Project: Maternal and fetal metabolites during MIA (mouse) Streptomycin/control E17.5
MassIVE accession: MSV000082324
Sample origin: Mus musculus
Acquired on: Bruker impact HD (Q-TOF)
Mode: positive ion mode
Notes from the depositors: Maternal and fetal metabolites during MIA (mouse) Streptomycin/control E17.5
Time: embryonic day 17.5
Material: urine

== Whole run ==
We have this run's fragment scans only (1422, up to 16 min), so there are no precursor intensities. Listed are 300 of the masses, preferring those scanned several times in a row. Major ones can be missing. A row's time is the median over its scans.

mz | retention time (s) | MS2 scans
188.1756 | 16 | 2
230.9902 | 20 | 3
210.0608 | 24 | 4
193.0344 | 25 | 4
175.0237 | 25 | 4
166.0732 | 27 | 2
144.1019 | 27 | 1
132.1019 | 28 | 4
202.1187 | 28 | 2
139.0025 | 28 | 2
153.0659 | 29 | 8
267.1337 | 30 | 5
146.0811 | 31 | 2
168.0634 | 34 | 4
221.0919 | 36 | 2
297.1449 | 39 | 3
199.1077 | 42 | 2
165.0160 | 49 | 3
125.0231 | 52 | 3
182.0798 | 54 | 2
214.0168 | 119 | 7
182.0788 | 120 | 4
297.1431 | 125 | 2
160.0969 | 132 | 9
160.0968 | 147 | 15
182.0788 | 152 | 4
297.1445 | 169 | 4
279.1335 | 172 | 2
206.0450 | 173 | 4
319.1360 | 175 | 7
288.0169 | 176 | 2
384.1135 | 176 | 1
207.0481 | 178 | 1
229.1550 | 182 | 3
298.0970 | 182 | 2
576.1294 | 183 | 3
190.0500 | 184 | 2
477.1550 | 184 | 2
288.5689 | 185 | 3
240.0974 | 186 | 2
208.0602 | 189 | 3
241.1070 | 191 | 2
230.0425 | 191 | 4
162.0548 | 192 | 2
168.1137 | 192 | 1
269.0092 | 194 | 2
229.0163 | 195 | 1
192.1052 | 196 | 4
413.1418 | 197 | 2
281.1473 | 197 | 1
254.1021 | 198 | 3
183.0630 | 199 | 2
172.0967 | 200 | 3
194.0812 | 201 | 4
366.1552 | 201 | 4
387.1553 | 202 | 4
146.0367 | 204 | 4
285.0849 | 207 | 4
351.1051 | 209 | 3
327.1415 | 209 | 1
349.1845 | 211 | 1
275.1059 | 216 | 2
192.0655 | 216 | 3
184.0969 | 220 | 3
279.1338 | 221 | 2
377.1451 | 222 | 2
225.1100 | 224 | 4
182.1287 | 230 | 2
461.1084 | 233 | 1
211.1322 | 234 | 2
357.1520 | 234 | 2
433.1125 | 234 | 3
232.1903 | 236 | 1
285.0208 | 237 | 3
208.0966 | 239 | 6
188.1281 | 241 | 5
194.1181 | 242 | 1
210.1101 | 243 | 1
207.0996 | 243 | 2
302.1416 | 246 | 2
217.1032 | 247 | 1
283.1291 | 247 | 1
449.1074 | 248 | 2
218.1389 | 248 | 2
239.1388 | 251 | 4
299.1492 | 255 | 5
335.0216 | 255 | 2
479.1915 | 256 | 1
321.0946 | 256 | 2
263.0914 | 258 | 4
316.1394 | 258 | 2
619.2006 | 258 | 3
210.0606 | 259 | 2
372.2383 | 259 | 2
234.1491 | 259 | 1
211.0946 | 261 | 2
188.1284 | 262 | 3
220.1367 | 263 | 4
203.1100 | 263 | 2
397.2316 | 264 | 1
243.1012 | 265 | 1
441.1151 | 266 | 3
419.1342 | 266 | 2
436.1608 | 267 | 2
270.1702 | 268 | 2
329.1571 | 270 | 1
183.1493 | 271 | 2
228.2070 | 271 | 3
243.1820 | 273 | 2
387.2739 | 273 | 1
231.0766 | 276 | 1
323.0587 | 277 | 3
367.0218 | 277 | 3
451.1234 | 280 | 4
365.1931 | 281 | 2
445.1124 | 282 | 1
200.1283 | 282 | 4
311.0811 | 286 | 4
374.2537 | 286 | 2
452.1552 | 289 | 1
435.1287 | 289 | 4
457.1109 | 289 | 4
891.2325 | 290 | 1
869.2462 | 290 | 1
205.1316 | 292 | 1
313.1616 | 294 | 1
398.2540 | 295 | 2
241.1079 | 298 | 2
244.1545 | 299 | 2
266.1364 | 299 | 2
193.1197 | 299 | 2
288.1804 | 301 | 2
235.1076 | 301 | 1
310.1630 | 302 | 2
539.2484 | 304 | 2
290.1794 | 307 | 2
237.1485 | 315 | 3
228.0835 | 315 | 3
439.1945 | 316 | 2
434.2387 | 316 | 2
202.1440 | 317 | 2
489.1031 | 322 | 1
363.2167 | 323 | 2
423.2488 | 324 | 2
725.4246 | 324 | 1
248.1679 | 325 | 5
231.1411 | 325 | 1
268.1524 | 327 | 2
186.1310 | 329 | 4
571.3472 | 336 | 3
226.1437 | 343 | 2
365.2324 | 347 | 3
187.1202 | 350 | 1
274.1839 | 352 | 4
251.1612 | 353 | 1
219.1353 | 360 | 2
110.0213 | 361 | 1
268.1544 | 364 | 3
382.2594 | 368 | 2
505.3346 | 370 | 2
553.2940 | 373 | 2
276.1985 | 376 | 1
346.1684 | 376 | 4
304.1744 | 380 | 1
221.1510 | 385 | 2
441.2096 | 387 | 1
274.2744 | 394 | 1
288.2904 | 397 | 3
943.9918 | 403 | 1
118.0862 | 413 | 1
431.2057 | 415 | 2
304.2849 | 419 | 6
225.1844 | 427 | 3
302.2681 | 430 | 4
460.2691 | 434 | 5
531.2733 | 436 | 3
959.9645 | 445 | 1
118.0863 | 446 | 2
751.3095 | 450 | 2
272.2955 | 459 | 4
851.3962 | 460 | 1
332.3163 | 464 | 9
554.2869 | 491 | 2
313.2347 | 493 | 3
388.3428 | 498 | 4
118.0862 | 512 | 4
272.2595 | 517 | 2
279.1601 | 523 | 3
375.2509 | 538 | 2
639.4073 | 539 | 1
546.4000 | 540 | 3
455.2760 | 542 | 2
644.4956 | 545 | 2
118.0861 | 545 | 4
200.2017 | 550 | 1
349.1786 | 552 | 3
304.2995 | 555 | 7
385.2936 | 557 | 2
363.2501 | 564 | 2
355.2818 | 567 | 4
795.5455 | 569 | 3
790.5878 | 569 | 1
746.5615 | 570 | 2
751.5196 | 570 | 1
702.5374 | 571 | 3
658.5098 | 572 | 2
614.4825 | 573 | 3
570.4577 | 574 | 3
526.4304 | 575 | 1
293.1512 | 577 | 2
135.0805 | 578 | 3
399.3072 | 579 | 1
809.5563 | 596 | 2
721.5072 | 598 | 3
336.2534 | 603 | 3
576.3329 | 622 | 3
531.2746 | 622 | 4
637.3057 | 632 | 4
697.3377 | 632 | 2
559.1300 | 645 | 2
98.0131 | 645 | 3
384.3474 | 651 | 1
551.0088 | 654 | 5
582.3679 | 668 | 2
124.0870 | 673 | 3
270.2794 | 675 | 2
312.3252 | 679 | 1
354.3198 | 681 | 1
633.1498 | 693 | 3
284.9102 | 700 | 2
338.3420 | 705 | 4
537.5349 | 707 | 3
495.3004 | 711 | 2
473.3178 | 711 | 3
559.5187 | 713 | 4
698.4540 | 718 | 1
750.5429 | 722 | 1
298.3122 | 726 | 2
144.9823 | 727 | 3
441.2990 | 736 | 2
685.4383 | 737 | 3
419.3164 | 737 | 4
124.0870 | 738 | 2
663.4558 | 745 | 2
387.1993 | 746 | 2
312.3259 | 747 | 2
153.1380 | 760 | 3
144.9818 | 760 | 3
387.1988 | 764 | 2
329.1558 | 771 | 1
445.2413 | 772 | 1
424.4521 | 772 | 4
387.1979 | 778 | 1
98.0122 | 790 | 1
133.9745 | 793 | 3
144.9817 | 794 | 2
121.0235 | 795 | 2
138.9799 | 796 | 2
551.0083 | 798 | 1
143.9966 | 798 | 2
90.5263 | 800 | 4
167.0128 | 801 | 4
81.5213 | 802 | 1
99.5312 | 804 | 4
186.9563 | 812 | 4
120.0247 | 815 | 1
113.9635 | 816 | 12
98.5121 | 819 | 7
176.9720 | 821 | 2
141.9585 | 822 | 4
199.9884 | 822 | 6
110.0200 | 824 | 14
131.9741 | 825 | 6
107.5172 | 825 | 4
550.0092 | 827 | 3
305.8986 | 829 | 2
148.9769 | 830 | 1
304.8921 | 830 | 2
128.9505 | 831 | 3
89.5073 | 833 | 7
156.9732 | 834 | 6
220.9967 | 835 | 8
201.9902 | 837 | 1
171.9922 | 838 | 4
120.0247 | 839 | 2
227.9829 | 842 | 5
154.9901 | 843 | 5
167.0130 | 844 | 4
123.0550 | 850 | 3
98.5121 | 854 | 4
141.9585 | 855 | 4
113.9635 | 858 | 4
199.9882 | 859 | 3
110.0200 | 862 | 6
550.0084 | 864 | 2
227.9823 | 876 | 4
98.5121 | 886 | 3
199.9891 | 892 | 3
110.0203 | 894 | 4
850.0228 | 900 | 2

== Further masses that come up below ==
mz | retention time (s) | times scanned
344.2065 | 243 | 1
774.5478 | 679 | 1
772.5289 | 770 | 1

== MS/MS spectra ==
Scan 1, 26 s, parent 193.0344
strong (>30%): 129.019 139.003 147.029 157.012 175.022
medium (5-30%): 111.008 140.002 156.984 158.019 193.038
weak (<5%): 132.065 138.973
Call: [M+H]+ of Citric acid (C6H8O7); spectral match. C(=O)(O)CC(O)(CC(=O)O)C(=O)O.
Assigned peaks: 111.008 C5H3O3+ | 129.019 C5H5O4+ | 147.029 C5H7O5+ | 157.012 C6H5O5+

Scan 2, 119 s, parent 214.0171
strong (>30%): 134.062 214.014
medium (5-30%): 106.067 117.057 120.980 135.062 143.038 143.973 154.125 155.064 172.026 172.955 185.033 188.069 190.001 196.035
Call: Ion C8H8NO4S+, likely [M+H]+ of C8H7NO4S; structure open.
Possible structures for C8H7NO4S [M+H]+ (probability): Indoxyl sulfate, O=S(=O)(O)Oc1c[nH]c2ccccc12 (0.43) | other (0.57)
Assigned peaks: 134.062 C8H8NO+

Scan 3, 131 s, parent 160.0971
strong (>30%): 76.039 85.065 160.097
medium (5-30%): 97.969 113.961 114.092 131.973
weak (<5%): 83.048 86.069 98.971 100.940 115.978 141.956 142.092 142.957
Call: Ion C7H14NO3+, likely [M+H]+ of C7H13NO3; structure open. Class: Carboxylic acids and derivatives.
Possible structures for C7H13NO3 [M+H]+ (probability): Gly-C5:0, CCCCC(=O)NCC(=O)O (0.07) | Isovalerylglycine, CC(C)CC(=O)NCC(=O)O (0.07) | other (0.86)
Assigned peaks: 76.039 C2H6NO2+ | 85.065 C5H9O+ | 114.092 C6H12NO+ | 160.097 precursor

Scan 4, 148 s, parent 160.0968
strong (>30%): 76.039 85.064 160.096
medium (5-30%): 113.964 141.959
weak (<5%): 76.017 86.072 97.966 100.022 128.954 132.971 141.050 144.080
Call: Ion C7H14NO3+, likely [M+H]+ of C7H13NO3; structure open.
Possible structures for C7H13NO3 [M+H]+ (probability): Gly-C5:0, CCCCC(=O)NCC(=O)O (0.07) | Isovalerylglycine, CC(C)CC(=O)NCC(=O)O (0.07) | other (0.86)
Assigned peaks: 76.039 C2H6NO2+ | 85.064 C5H9O+ | 160.096 precursor

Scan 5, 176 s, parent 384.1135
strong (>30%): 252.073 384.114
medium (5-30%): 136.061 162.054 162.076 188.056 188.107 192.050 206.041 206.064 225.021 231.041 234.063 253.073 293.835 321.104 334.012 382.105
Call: [M+H]+ of C14H17N5O8, probably S-N6-succinyladenosine, O=C(O)CC(Nc1ncnc2c1ncn2C1OC(CO)C(O)C1O)C(=O)O.
Possible structures for C14H17N5O8 [M+H]+ (probability): S-N6-succinyladenosine, O=C(O)CC(Nc1ncnc2c1ncn2C1OC(CO)C(O)C1O)C(=O)O (0.75) | other (0.25)
Assigned peaks: 136.061 C4H10NO4+ | 162.076 C6H12NO4+ | 188.107 C12H14NO+ | 192.050 C6H10NO6+ | 206.041 C5H8N3O6+ | 231.041 C11H7N2O4+ | 252.073 C9H10N5O4+ (piece *n1cnc2c(NC(CC(=O)O)C(=O)O)ncnc21) | 384.114 precursor

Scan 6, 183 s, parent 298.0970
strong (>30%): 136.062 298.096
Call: Tentatively 5'-methylthioadenosine, CSCC1OC(n2cnc3c(N)ncnc32)C(O)C1O (C11H15N5O3S, [M+H]+). Class: 5'-deoxyribonucleosides.
Possible structures for C11H15N5O3S [M+H]+ (probability): 5'-methylthioadenosine, CSCC1OC(n2cnc3c(N)ncnc32)C(O)C1O (0.57) | other (0.43)
Assigned peaks: 136.062 C5H6N5+ | 298.096 precursor

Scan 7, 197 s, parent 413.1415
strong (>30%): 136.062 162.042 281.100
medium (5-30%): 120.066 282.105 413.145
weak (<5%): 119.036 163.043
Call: Tentative: N6-Threonylcarbamoyladenosine (C15H20N6O8, [M+H]+), CC(O)C(NC(=O)Nc1ncnc2c1ncn2C1OC(CO)C(O)C1O)C(=O)O, or a close isomer.
Assigned peaks: 120.066 C4H10NO3+ | 162.042 C6H4N5O+ | 281.100 C10H13N6O4+ | 413.145 precursor

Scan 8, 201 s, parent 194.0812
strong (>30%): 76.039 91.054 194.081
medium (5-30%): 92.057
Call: Neutral formula C10H11NO3 ([M+H]+); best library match Phenylacetylglycine, SMILES O=C(O)CNC(=O)Cc1ccccc1. Class: Carboxylic acids and derivatives.
Assigned peaks: 76.039 C2H6NO2+ | 91.054 C7H7+ benzyl/tropylium | 194.081 precursor

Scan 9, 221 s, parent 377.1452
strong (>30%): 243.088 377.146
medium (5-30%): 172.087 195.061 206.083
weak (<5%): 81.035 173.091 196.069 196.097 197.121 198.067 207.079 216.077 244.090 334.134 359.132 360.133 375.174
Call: [M+H]+ of C17H20N4O6, probably Riboflavin, Cc1cc2nc3c(=O)[nH]c(=O)nc-3n(CC(O)C(O)C(O)CO)c2cc1C. Class: Pteridines and derivatives.
Possible structures for C17H20N4O6 [M+H]+ (probability): Riboflavin, Cc1cc2nc3c(=O)[nH]c(=O)nc-3n(CC(O)C(O)C(O)CO)c2cc1C (0.75) | Cc1cc2nc(-c3nnco3)c(=O)n(CC(O)C(O)C(O)CO)c2cc1C (0.07) | Cc1cc2nc3[nH]c(=O)n(CC(O)C(O)C(O)CO)c(=O)c3nc2cc1C (0.04) | Cc1cccc2c1nc1c(=O)n(C)c(=O)nc-1n2CC(O)C(O)C(O)CO (0.04) | other (0.10)
Assigned peaks: 172.087 C10H10N3+ | 195.061 C5H11N2O6+ | 196.097 C10H14NO3+ | 198.067 C11H8N3O+ | 206.083 C11H12NO3+ | 216.077 C11H10N3O2+ | 377.146 precursor

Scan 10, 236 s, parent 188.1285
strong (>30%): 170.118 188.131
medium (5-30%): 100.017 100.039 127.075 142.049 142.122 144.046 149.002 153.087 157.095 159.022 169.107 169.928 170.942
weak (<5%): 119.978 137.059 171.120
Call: Ion C9H18NO3+, likely [M+H]+ of C9H17NO3; structure open.
Assigned peaks: 100.039 C4H6NO2+ | 127.075 C7H11O2+ | 142.122 C8H16NO+ | 170.118 C9H16NO2+

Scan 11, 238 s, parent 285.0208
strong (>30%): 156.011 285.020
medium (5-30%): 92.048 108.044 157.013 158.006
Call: [M+H]+ of C10H9ClN4O2S: Sulfachloropyridazine, Nc1ccc(S(=O)(=O)Nc2ccc(Cl)nn2)cc1, or an isomer much like it. Class: Benzene and substituted derivatives.
Possible structures for C10H9ClN4O2S [M+H]+ (probability): Sulfachloropyridazine, Nc1ccc(S(=O)(=O)Nc2ccc(Cl)nn2)cc1 (0.45) | Sulfaclozine, Nc1ccc(S(=O)(=O)Nc2cncc(Cl)n2)cc1 (0.04) | other (0.51)
Assigned peaks: 92.048 C6H6N+ | 108.044 C6H6NO+ | 156.011 C6H6NO2S+ | 285.020 precursor

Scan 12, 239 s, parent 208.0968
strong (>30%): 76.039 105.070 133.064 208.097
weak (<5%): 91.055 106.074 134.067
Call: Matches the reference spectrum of Phenylpropionylglycine. Formula C11H13NO3, ion [M+H]+, structure O=C(O)CNC(=O)CCc1ccccc1. Regioisomers cannot be ruled out by MS2. Compound class: Carboxylic acids and derivatives.
Assigned peaks: 76.039 C2H6NO2+ | 91.055 C7H7+ benzyl/tropylium | 105.070 C8H9+ (piece *CCc1ccccc1) | 133.064 C9H9O+ (piece *C(=O)CCc1ccccc1) | 208.097 precursor

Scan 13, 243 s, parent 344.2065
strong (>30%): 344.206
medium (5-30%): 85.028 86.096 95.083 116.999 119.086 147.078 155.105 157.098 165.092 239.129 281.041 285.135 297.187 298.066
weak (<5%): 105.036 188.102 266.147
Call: Level 3: CAR 10:2;O2 | C17H29NO6 | [M+H]+. The places of the oxygens and of any double bond are not determined.
Assigned peaks: 85.028 C4H5O2+ | 86.096 C5H12N+ | 119.086 C9H11+ | 165.092 C10H13O2+ | 239.129 C13H19O4+ | 285.135 C14H21O6+ | 344.206 precursor

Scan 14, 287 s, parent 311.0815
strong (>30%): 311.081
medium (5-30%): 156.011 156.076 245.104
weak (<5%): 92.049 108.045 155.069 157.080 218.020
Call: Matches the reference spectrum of Sulfadimethoxine. Formula C12H14N4O4S, ion [M+H]+, structure COc1cc(NS(=O)(=O)c2ccc(N)cc2)nc(OC)n1. Ambiguous: Sulfadoxine (COc1ncnc(NS(=O)(=O)c2ccc(N)cc2)c1OC) fits too. Compound class: Benzenoids / Benzene and substituted derivatives.
Assigned peaks: 92.049 C6H6N+ | 108.045 C6H6NO+ | 156.011 C6H6NO2S+ | 245.104 C12H13N4O2+ | 311.081 precursor

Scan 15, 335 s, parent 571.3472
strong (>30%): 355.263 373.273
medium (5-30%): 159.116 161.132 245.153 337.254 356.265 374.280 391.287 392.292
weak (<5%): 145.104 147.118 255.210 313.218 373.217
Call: Tentatively CC(CCC(=O)O)C1CCC2C3C(O)CC4CC(OC5OC(CO)C(O)C(O)C5O)CCC4(C)C3CC(O)C12C or a related isomer (C30H50O10, [M+H]+).

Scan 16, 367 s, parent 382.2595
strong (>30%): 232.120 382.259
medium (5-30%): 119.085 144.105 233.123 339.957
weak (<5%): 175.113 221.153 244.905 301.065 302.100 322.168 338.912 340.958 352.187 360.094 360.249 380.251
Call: Tentatively the lipid CAR 12:0;O (C19H37NO5, [M+Na]+). Another ion of the same compound would help confirm this.
Assigned peaks: 119.085 C9H11+ | 175.113 C12H15O+ | 221.153 C12H22NaO2+ | 232.120 C10H18NO5+ | 382.259 precursor

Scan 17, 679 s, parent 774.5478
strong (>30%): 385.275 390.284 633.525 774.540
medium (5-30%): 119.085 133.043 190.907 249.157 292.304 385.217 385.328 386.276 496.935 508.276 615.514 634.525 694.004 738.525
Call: Probably PE O-40:8, C45H76NO7P, as [M+H]+.
Assigned peaks: 119.085 C9H11+ | 633.525 C43H69O3+ | 738.525 C45H73NO5P+ | 774.540 precursor

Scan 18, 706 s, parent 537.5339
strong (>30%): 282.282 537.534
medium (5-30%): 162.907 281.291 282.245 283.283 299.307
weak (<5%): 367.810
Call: Tentatively N-[2-(hexadecanoylamino)ethyl]hexadecanamide, CCCCCCCCCCCCCCCC(=O)NCCNC(=O)CCCCCCCCCCCCCCC or a related isomer (C34H68N2O2, [M+H]+). A better scan would help confirm this.
Assigned peaks: 282.245 C17H32NO2+ | 282.282 C18H36NO+ | 299.307 C18H39N2O+ | 537.534 precursor

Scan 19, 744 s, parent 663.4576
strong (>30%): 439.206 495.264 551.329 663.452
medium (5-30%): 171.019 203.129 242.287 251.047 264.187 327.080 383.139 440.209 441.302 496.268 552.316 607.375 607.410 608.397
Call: Tentatively Tris(2,4-di-tert-butylphenyl)phosphate, CC(C)(C)c1ccc(OP(=O)(Oc2ccc(C(C)(C)C)cc2C(C)(C)C)Oc2ccc(C(C)(C)C)cc2C(C)(C)C)c(C(C)(C)C)c1 or a related isomer (C42H63O4P, [M+H]+). A better scan would help confirm this.
Possible structures for C42H63O4P [M+H]+ (probability): Tris(2,4-di-tert-butylphenyl)phosphate, CC(C)(C)c1ccc(OP(=O)(Oc2ccc(C(C)(C)C)cc2C(C)(C)C)Oc2ccc(C(C)(C)C)cc2C(C)(C)C)c(C(C)(C)C)c1 (0.47) | tris(2,6-ditert-butylphenyl) phosphate, CC(C)(C)c1cccc(C(C)(C)C)c1OP(=O)(Oc1c(C(C)(C)C)cccc1C(C)(C)C)Oc1c(C(C)(C)C)cccc1C(C)(C)C (0.04) | CC(C)(C)c1cc(OP(=O)(Oc2ccc(C(C)(C)C)cc2C(C)(C)C)Oc2ccc(C(C)(C)C)cc2C(C)(C)C)cc(C(C)(C)C)c1 (0.04) | other (0.45)
Assigned peaks: 251.047 C12H12O4P+ | 383.139 C22H24O4P+ | 439.206 C26H32O4P+ | 495.264 C30H40O4P+ | 551.329 C34H48O4P+ | 663.452 precursor

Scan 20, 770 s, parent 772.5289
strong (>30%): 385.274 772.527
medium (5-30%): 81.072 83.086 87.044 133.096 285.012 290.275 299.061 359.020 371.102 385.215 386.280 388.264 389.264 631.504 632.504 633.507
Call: Tentatively the lipid PE O-40:9 (C45H74NO7P, [M+H]+).
Assigned peaks: 83.086 C6H11+ | 87.044 C4H7O2+ | 772.527 precursor

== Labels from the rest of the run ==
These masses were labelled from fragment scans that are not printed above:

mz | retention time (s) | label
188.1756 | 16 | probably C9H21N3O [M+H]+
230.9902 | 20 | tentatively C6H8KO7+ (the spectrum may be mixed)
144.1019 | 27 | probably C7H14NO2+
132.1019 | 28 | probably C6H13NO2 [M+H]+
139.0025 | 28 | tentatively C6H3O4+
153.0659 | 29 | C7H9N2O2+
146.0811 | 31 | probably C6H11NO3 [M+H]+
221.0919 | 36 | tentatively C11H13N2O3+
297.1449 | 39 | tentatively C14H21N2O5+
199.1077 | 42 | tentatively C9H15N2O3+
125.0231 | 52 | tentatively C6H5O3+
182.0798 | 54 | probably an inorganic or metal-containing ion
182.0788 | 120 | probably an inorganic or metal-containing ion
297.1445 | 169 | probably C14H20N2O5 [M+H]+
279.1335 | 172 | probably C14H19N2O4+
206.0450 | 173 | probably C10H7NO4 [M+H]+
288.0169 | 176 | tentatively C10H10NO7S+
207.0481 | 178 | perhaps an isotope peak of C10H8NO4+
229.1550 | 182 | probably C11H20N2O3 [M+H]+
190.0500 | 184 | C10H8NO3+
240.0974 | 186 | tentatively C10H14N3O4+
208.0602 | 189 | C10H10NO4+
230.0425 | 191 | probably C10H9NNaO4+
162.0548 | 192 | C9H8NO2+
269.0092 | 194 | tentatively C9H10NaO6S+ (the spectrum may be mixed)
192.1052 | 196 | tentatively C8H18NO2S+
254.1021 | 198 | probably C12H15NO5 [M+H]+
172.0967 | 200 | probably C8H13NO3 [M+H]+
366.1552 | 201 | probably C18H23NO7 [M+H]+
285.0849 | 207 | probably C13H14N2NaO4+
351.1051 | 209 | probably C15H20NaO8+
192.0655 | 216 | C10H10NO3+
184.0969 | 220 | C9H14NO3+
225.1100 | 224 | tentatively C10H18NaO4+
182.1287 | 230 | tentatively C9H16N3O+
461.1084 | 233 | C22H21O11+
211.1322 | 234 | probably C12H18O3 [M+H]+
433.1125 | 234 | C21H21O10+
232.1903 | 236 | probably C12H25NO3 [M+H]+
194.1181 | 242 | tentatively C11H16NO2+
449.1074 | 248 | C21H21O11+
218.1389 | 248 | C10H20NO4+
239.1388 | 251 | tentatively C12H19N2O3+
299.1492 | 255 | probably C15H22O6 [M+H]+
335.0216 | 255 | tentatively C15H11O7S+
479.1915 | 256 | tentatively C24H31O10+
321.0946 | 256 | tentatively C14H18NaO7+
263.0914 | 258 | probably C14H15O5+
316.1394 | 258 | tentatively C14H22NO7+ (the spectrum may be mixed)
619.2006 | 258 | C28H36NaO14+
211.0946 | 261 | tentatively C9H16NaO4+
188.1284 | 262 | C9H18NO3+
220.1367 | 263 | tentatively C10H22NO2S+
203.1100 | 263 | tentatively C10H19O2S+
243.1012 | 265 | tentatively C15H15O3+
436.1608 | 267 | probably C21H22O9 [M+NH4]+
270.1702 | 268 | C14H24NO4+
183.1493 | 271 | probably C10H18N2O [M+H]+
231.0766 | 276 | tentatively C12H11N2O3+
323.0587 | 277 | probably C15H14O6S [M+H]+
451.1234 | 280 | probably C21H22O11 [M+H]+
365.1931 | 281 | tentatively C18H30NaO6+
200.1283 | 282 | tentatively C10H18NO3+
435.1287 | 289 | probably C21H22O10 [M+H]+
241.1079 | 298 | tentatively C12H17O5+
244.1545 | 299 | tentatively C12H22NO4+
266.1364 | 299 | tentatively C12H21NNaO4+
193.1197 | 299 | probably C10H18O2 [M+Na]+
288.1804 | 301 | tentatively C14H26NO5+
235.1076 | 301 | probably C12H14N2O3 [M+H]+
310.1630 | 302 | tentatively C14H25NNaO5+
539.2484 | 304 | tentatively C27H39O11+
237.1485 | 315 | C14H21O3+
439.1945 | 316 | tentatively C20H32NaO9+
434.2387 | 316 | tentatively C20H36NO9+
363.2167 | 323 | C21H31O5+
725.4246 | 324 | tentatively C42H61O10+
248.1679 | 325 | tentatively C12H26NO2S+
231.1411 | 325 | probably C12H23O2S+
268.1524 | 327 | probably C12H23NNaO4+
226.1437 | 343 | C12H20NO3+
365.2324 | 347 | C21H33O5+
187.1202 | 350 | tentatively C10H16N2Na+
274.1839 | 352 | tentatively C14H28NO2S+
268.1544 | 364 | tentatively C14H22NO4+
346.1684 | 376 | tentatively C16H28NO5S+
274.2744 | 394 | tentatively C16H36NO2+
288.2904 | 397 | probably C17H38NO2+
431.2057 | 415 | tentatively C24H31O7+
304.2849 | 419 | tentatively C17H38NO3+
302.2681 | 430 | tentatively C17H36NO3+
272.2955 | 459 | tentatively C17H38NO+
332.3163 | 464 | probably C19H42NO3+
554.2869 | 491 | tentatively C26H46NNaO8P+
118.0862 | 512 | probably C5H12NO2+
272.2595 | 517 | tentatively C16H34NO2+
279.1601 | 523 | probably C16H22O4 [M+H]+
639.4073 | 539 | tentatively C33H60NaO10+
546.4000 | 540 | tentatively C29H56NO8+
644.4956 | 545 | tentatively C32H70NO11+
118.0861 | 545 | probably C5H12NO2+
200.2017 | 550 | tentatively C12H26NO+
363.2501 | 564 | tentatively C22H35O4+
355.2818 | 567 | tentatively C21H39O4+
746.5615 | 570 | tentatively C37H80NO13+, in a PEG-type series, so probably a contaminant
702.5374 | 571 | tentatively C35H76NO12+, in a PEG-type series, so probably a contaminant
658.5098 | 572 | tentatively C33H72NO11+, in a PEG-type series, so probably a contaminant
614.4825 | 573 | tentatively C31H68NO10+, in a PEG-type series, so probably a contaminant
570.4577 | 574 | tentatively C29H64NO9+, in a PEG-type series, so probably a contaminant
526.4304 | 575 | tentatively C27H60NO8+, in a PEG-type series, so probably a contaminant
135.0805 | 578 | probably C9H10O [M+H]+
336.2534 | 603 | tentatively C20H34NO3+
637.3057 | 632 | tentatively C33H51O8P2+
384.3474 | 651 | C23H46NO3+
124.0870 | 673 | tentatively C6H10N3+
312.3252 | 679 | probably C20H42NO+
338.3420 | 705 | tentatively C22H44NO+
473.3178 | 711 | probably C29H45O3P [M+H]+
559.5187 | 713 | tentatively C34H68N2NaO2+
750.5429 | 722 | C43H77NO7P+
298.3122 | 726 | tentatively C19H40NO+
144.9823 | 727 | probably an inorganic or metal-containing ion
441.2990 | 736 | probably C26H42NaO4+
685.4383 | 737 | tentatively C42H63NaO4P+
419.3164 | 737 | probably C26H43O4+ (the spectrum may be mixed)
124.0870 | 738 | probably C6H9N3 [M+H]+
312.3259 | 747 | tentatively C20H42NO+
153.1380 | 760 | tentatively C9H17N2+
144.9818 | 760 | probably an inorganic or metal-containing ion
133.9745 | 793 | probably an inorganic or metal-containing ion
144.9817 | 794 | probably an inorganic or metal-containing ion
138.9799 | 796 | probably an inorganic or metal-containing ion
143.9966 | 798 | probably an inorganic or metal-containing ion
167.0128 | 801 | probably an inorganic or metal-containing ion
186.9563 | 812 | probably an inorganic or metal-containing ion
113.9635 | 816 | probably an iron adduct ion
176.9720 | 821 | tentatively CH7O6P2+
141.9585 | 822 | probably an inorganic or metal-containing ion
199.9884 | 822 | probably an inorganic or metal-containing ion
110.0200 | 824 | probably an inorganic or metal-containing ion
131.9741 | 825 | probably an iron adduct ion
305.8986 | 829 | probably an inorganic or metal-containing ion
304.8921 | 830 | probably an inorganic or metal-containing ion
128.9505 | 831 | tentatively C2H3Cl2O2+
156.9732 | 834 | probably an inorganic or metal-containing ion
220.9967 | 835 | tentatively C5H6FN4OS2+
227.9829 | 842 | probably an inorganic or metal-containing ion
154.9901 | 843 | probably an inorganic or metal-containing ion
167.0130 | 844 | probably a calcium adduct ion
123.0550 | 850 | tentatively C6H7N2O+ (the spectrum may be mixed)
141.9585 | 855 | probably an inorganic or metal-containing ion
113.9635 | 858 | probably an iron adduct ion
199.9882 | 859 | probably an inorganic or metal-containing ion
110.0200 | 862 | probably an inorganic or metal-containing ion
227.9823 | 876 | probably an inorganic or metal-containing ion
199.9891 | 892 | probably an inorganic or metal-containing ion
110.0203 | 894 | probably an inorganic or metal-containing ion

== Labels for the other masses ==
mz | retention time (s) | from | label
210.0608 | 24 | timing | probably [M+NH4]+ of the molecule that gives 193.0344 (putatively Citric acid)
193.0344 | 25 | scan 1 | putatively Citric acid, C6H8O7 [M+H]+
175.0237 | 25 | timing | probably [M+H-H2O]+ of the molecule that gives 193.0344 (putatively Citric acid)
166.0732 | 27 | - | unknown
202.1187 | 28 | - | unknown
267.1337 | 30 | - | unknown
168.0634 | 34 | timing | probably [M+Na]+ of the molecule that gives 146.0811 (C6H11NO3)
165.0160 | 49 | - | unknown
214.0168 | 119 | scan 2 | probably C8H7NO4S [M+H]+
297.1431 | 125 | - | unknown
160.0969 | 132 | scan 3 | probably C7H13NO3 [M+H]+
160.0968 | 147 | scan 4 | probably C7H13NO3 [M+H]+
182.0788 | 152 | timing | probably [M+Na]+ of the molecule that gives 160.0968 (C7H13NO3)
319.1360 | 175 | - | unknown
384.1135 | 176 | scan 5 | likely S-N6-succinyladenosine, C14H17N5O8 [M+H]+
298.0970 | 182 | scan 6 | tentatively 5'-methylthioadenosine, C11H15N5O3S [M+H]+
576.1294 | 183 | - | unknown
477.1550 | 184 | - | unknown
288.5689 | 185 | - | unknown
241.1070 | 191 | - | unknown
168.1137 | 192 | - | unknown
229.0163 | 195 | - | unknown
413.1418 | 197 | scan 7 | tentatively N6-Threonylcarbamoyladenosine or an isomer, C15H20N6O8 [M+H]+
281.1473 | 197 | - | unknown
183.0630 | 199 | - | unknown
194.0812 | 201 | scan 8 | putatively Phenylacetylglycine, C10H11NO3 [M+H]+
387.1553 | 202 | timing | probably [2M+H]+ of the molecule that gives 194.0812 (putatively Phenylacetylglycine)
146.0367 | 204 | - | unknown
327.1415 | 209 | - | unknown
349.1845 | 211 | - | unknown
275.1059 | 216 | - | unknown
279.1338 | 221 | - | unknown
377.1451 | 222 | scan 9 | likely Riboflavin, C17H20N4O6 [M+H]+
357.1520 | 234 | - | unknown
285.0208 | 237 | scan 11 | Sulfachloropyridazine or an isomer, C10H9ClN4O2S [M+H]+, often an added standard
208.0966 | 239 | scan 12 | putatively Phenylpropionylglycine, C11H13NO3 [M+H]+
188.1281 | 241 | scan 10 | probably C9H17NO3 [M+H]+
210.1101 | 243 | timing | probably [M+Na]+ of the molecule that gives 188.1281 (C9H17NO3)
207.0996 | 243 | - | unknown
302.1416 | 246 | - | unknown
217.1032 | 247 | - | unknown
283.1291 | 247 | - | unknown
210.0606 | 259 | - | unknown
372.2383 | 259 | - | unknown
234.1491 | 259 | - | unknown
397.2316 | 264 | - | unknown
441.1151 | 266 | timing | probably [M+Na]+ of the molecule that gives 436.1608 (C21H22O9)
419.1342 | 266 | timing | probably [M+H]+ of the molecule that gives 436.1608 (C21H22O9)
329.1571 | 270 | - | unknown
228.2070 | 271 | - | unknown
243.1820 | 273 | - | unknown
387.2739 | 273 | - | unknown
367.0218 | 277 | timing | probably [M+2Na-H]+ of the molecule that gives 323.0587 (C15H14O6S)
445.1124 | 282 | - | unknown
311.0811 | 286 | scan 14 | putatively Sulfadimethoxine or an isomer, C12H14N4O4S [M+H]+, often an added standard
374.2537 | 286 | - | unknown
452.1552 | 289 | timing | probably [M+NH4]+ of the molecule that gives 435.1287 (C21H22O10)
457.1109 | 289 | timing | probably [M+Na]+ of the molecule that gives 435.1287 (C21H22O10)
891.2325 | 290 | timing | probably [2M+Na]+ of the molecule that gives 435.1287 (C21H22O10)
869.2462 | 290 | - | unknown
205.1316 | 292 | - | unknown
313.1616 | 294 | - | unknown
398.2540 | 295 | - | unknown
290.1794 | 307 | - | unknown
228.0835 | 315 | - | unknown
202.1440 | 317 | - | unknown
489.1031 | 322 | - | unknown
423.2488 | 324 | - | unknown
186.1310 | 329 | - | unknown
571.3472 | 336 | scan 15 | tentatively CC(CCC(=O)O)C1CCC2C3C(O)CC4CC(OC5OC(CO)C(O)C(O)C5O)CCC4(C)C3CC(O)C12C or an isomer, C30H50O10 [M+H]+
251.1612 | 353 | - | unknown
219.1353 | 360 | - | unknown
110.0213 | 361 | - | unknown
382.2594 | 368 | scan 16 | tentatively CAR 12:0;O, C19H37NO5 [M+Na]+
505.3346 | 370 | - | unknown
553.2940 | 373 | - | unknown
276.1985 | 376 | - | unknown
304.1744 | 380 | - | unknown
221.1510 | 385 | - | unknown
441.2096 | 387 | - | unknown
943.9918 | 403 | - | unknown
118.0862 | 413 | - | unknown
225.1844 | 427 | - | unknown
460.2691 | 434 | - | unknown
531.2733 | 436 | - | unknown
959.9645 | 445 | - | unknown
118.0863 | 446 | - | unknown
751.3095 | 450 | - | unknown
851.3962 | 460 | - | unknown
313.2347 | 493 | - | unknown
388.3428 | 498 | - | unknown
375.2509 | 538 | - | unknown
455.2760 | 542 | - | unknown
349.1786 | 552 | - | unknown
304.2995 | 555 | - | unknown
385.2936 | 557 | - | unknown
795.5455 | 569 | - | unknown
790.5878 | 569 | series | likely a PEG-type polymer or detergent, one of a series with steps of C2H4O
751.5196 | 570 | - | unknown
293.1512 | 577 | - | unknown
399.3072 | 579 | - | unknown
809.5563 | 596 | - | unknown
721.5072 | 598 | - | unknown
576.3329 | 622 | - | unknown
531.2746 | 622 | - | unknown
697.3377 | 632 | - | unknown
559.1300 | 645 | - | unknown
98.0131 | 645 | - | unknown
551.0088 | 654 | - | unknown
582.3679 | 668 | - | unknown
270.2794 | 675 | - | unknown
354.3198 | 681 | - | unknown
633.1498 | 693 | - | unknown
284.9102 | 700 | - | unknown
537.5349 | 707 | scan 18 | tentatively N-[2-(hexadecanoylamino)ethyl]hexadecanamide or an isomer, C34H68N2O2 [M+H]+, usually a lab contaminant
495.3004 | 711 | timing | probably [M+Na]+ of the molecule that gives 473.3178 (C29H45O3P)
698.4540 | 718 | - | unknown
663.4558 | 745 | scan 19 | tentatively Tris(2,4-di-tert-butylphenyl)phosphate or an isomer, C42H63O4P [M+H]+, usually a lab contaminant
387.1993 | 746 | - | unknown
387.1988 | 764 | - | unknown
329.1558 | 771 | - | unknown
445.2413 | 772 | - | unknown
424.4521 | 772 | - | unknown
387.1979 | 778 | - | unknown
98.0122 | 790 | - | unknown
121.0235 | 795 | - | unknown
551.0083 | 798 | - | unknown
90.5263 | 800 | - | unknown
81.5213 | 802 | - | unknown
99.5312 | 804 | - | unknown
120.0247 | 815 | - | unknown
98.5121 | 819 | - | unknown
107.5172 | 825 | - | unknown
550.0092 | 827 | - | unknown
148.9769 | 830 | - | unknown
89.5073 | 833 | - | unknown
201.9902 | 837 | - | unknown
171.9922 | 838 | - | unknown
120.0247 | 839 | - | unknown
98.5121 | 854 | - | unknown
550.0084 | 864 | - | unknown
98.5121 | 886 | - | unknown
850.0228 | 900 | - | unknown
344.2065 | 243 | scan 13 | CAR 10:2;O2, C17H29NO6 [M+H]+
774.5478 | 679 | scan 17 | likely PE O-40:8, C45H76NO7P [M+H]+
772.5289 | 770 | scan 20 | tentatively PE O-40:9, C45H74NO7P [M+H]+

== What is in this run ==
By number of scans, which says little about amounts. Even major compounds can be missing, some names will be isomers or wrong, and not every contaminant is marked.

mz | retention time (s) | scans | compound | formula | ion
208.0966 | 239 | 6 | putatively Phenylpropionylglycine | C11H13NO3 | [M+H]+
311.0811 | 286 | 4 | putatively Sulfadimethoxine or an isomer, often an added standard | C12H14N4O4S | [M+H]+
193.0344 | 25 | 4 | putatively Citric acid | C6H8O7 | [M+H]+
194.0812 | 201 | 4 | putatively Phenylacetylglycine | C10H11NO3 | [M+H]+
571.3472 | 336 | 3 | tentatively CC(CCC(=O)O)C1CCC2C3C(O)CC4CC(OC5OC(CO)C(O)C(O)C5O)CCC4(C)C3CC(O)C12C or an isomer | C30H50O10 | [M+H]+
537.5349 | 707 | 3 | tentatively N-[2-(hexadecanoylamino)ethyl]hexadecanamide or an isomer, usually a lab contaminant | C34H68N2O2 | [M+H]+
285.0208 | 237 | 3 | Sulfachloropyridazine or an isomer, often an added standard | C10H9ClN4O2S | [M+H]+
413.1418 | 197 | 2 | tentatively N6-Threonylcarbamoyladenosine or an isomer | C15H20N6O8 | [M+H]+
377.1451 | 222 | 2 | likely Riboflavin | C17H20N4O6 | [M+H]+
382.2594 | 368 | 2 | tentatively CAR 12:0;O | C19H37NO5 | [M+Na]+
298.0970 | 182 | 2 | tentatively 5'-methylthioadenosine | C11H15N5O3S | [M+H]+
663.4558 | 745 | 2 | tentatively Tris(2,4-di-tert-butylphenyl)phosphate or an isomer, usually a lab contaminant | C42H63O4P | [M+H]+
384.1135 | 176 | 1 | likely S-N6-succinyladenosine | C14H17N5O8 | [M+H]+
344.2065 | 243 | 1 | CAR 10:2;O2 | C17H29NO6 | [M+H]+
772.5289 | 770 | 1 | tentatively PE O-40:9 | C45H74NO7P | [M+H]+
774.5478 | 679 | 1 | likely PE O-40:8 | C45H76NO7P | [M+H]+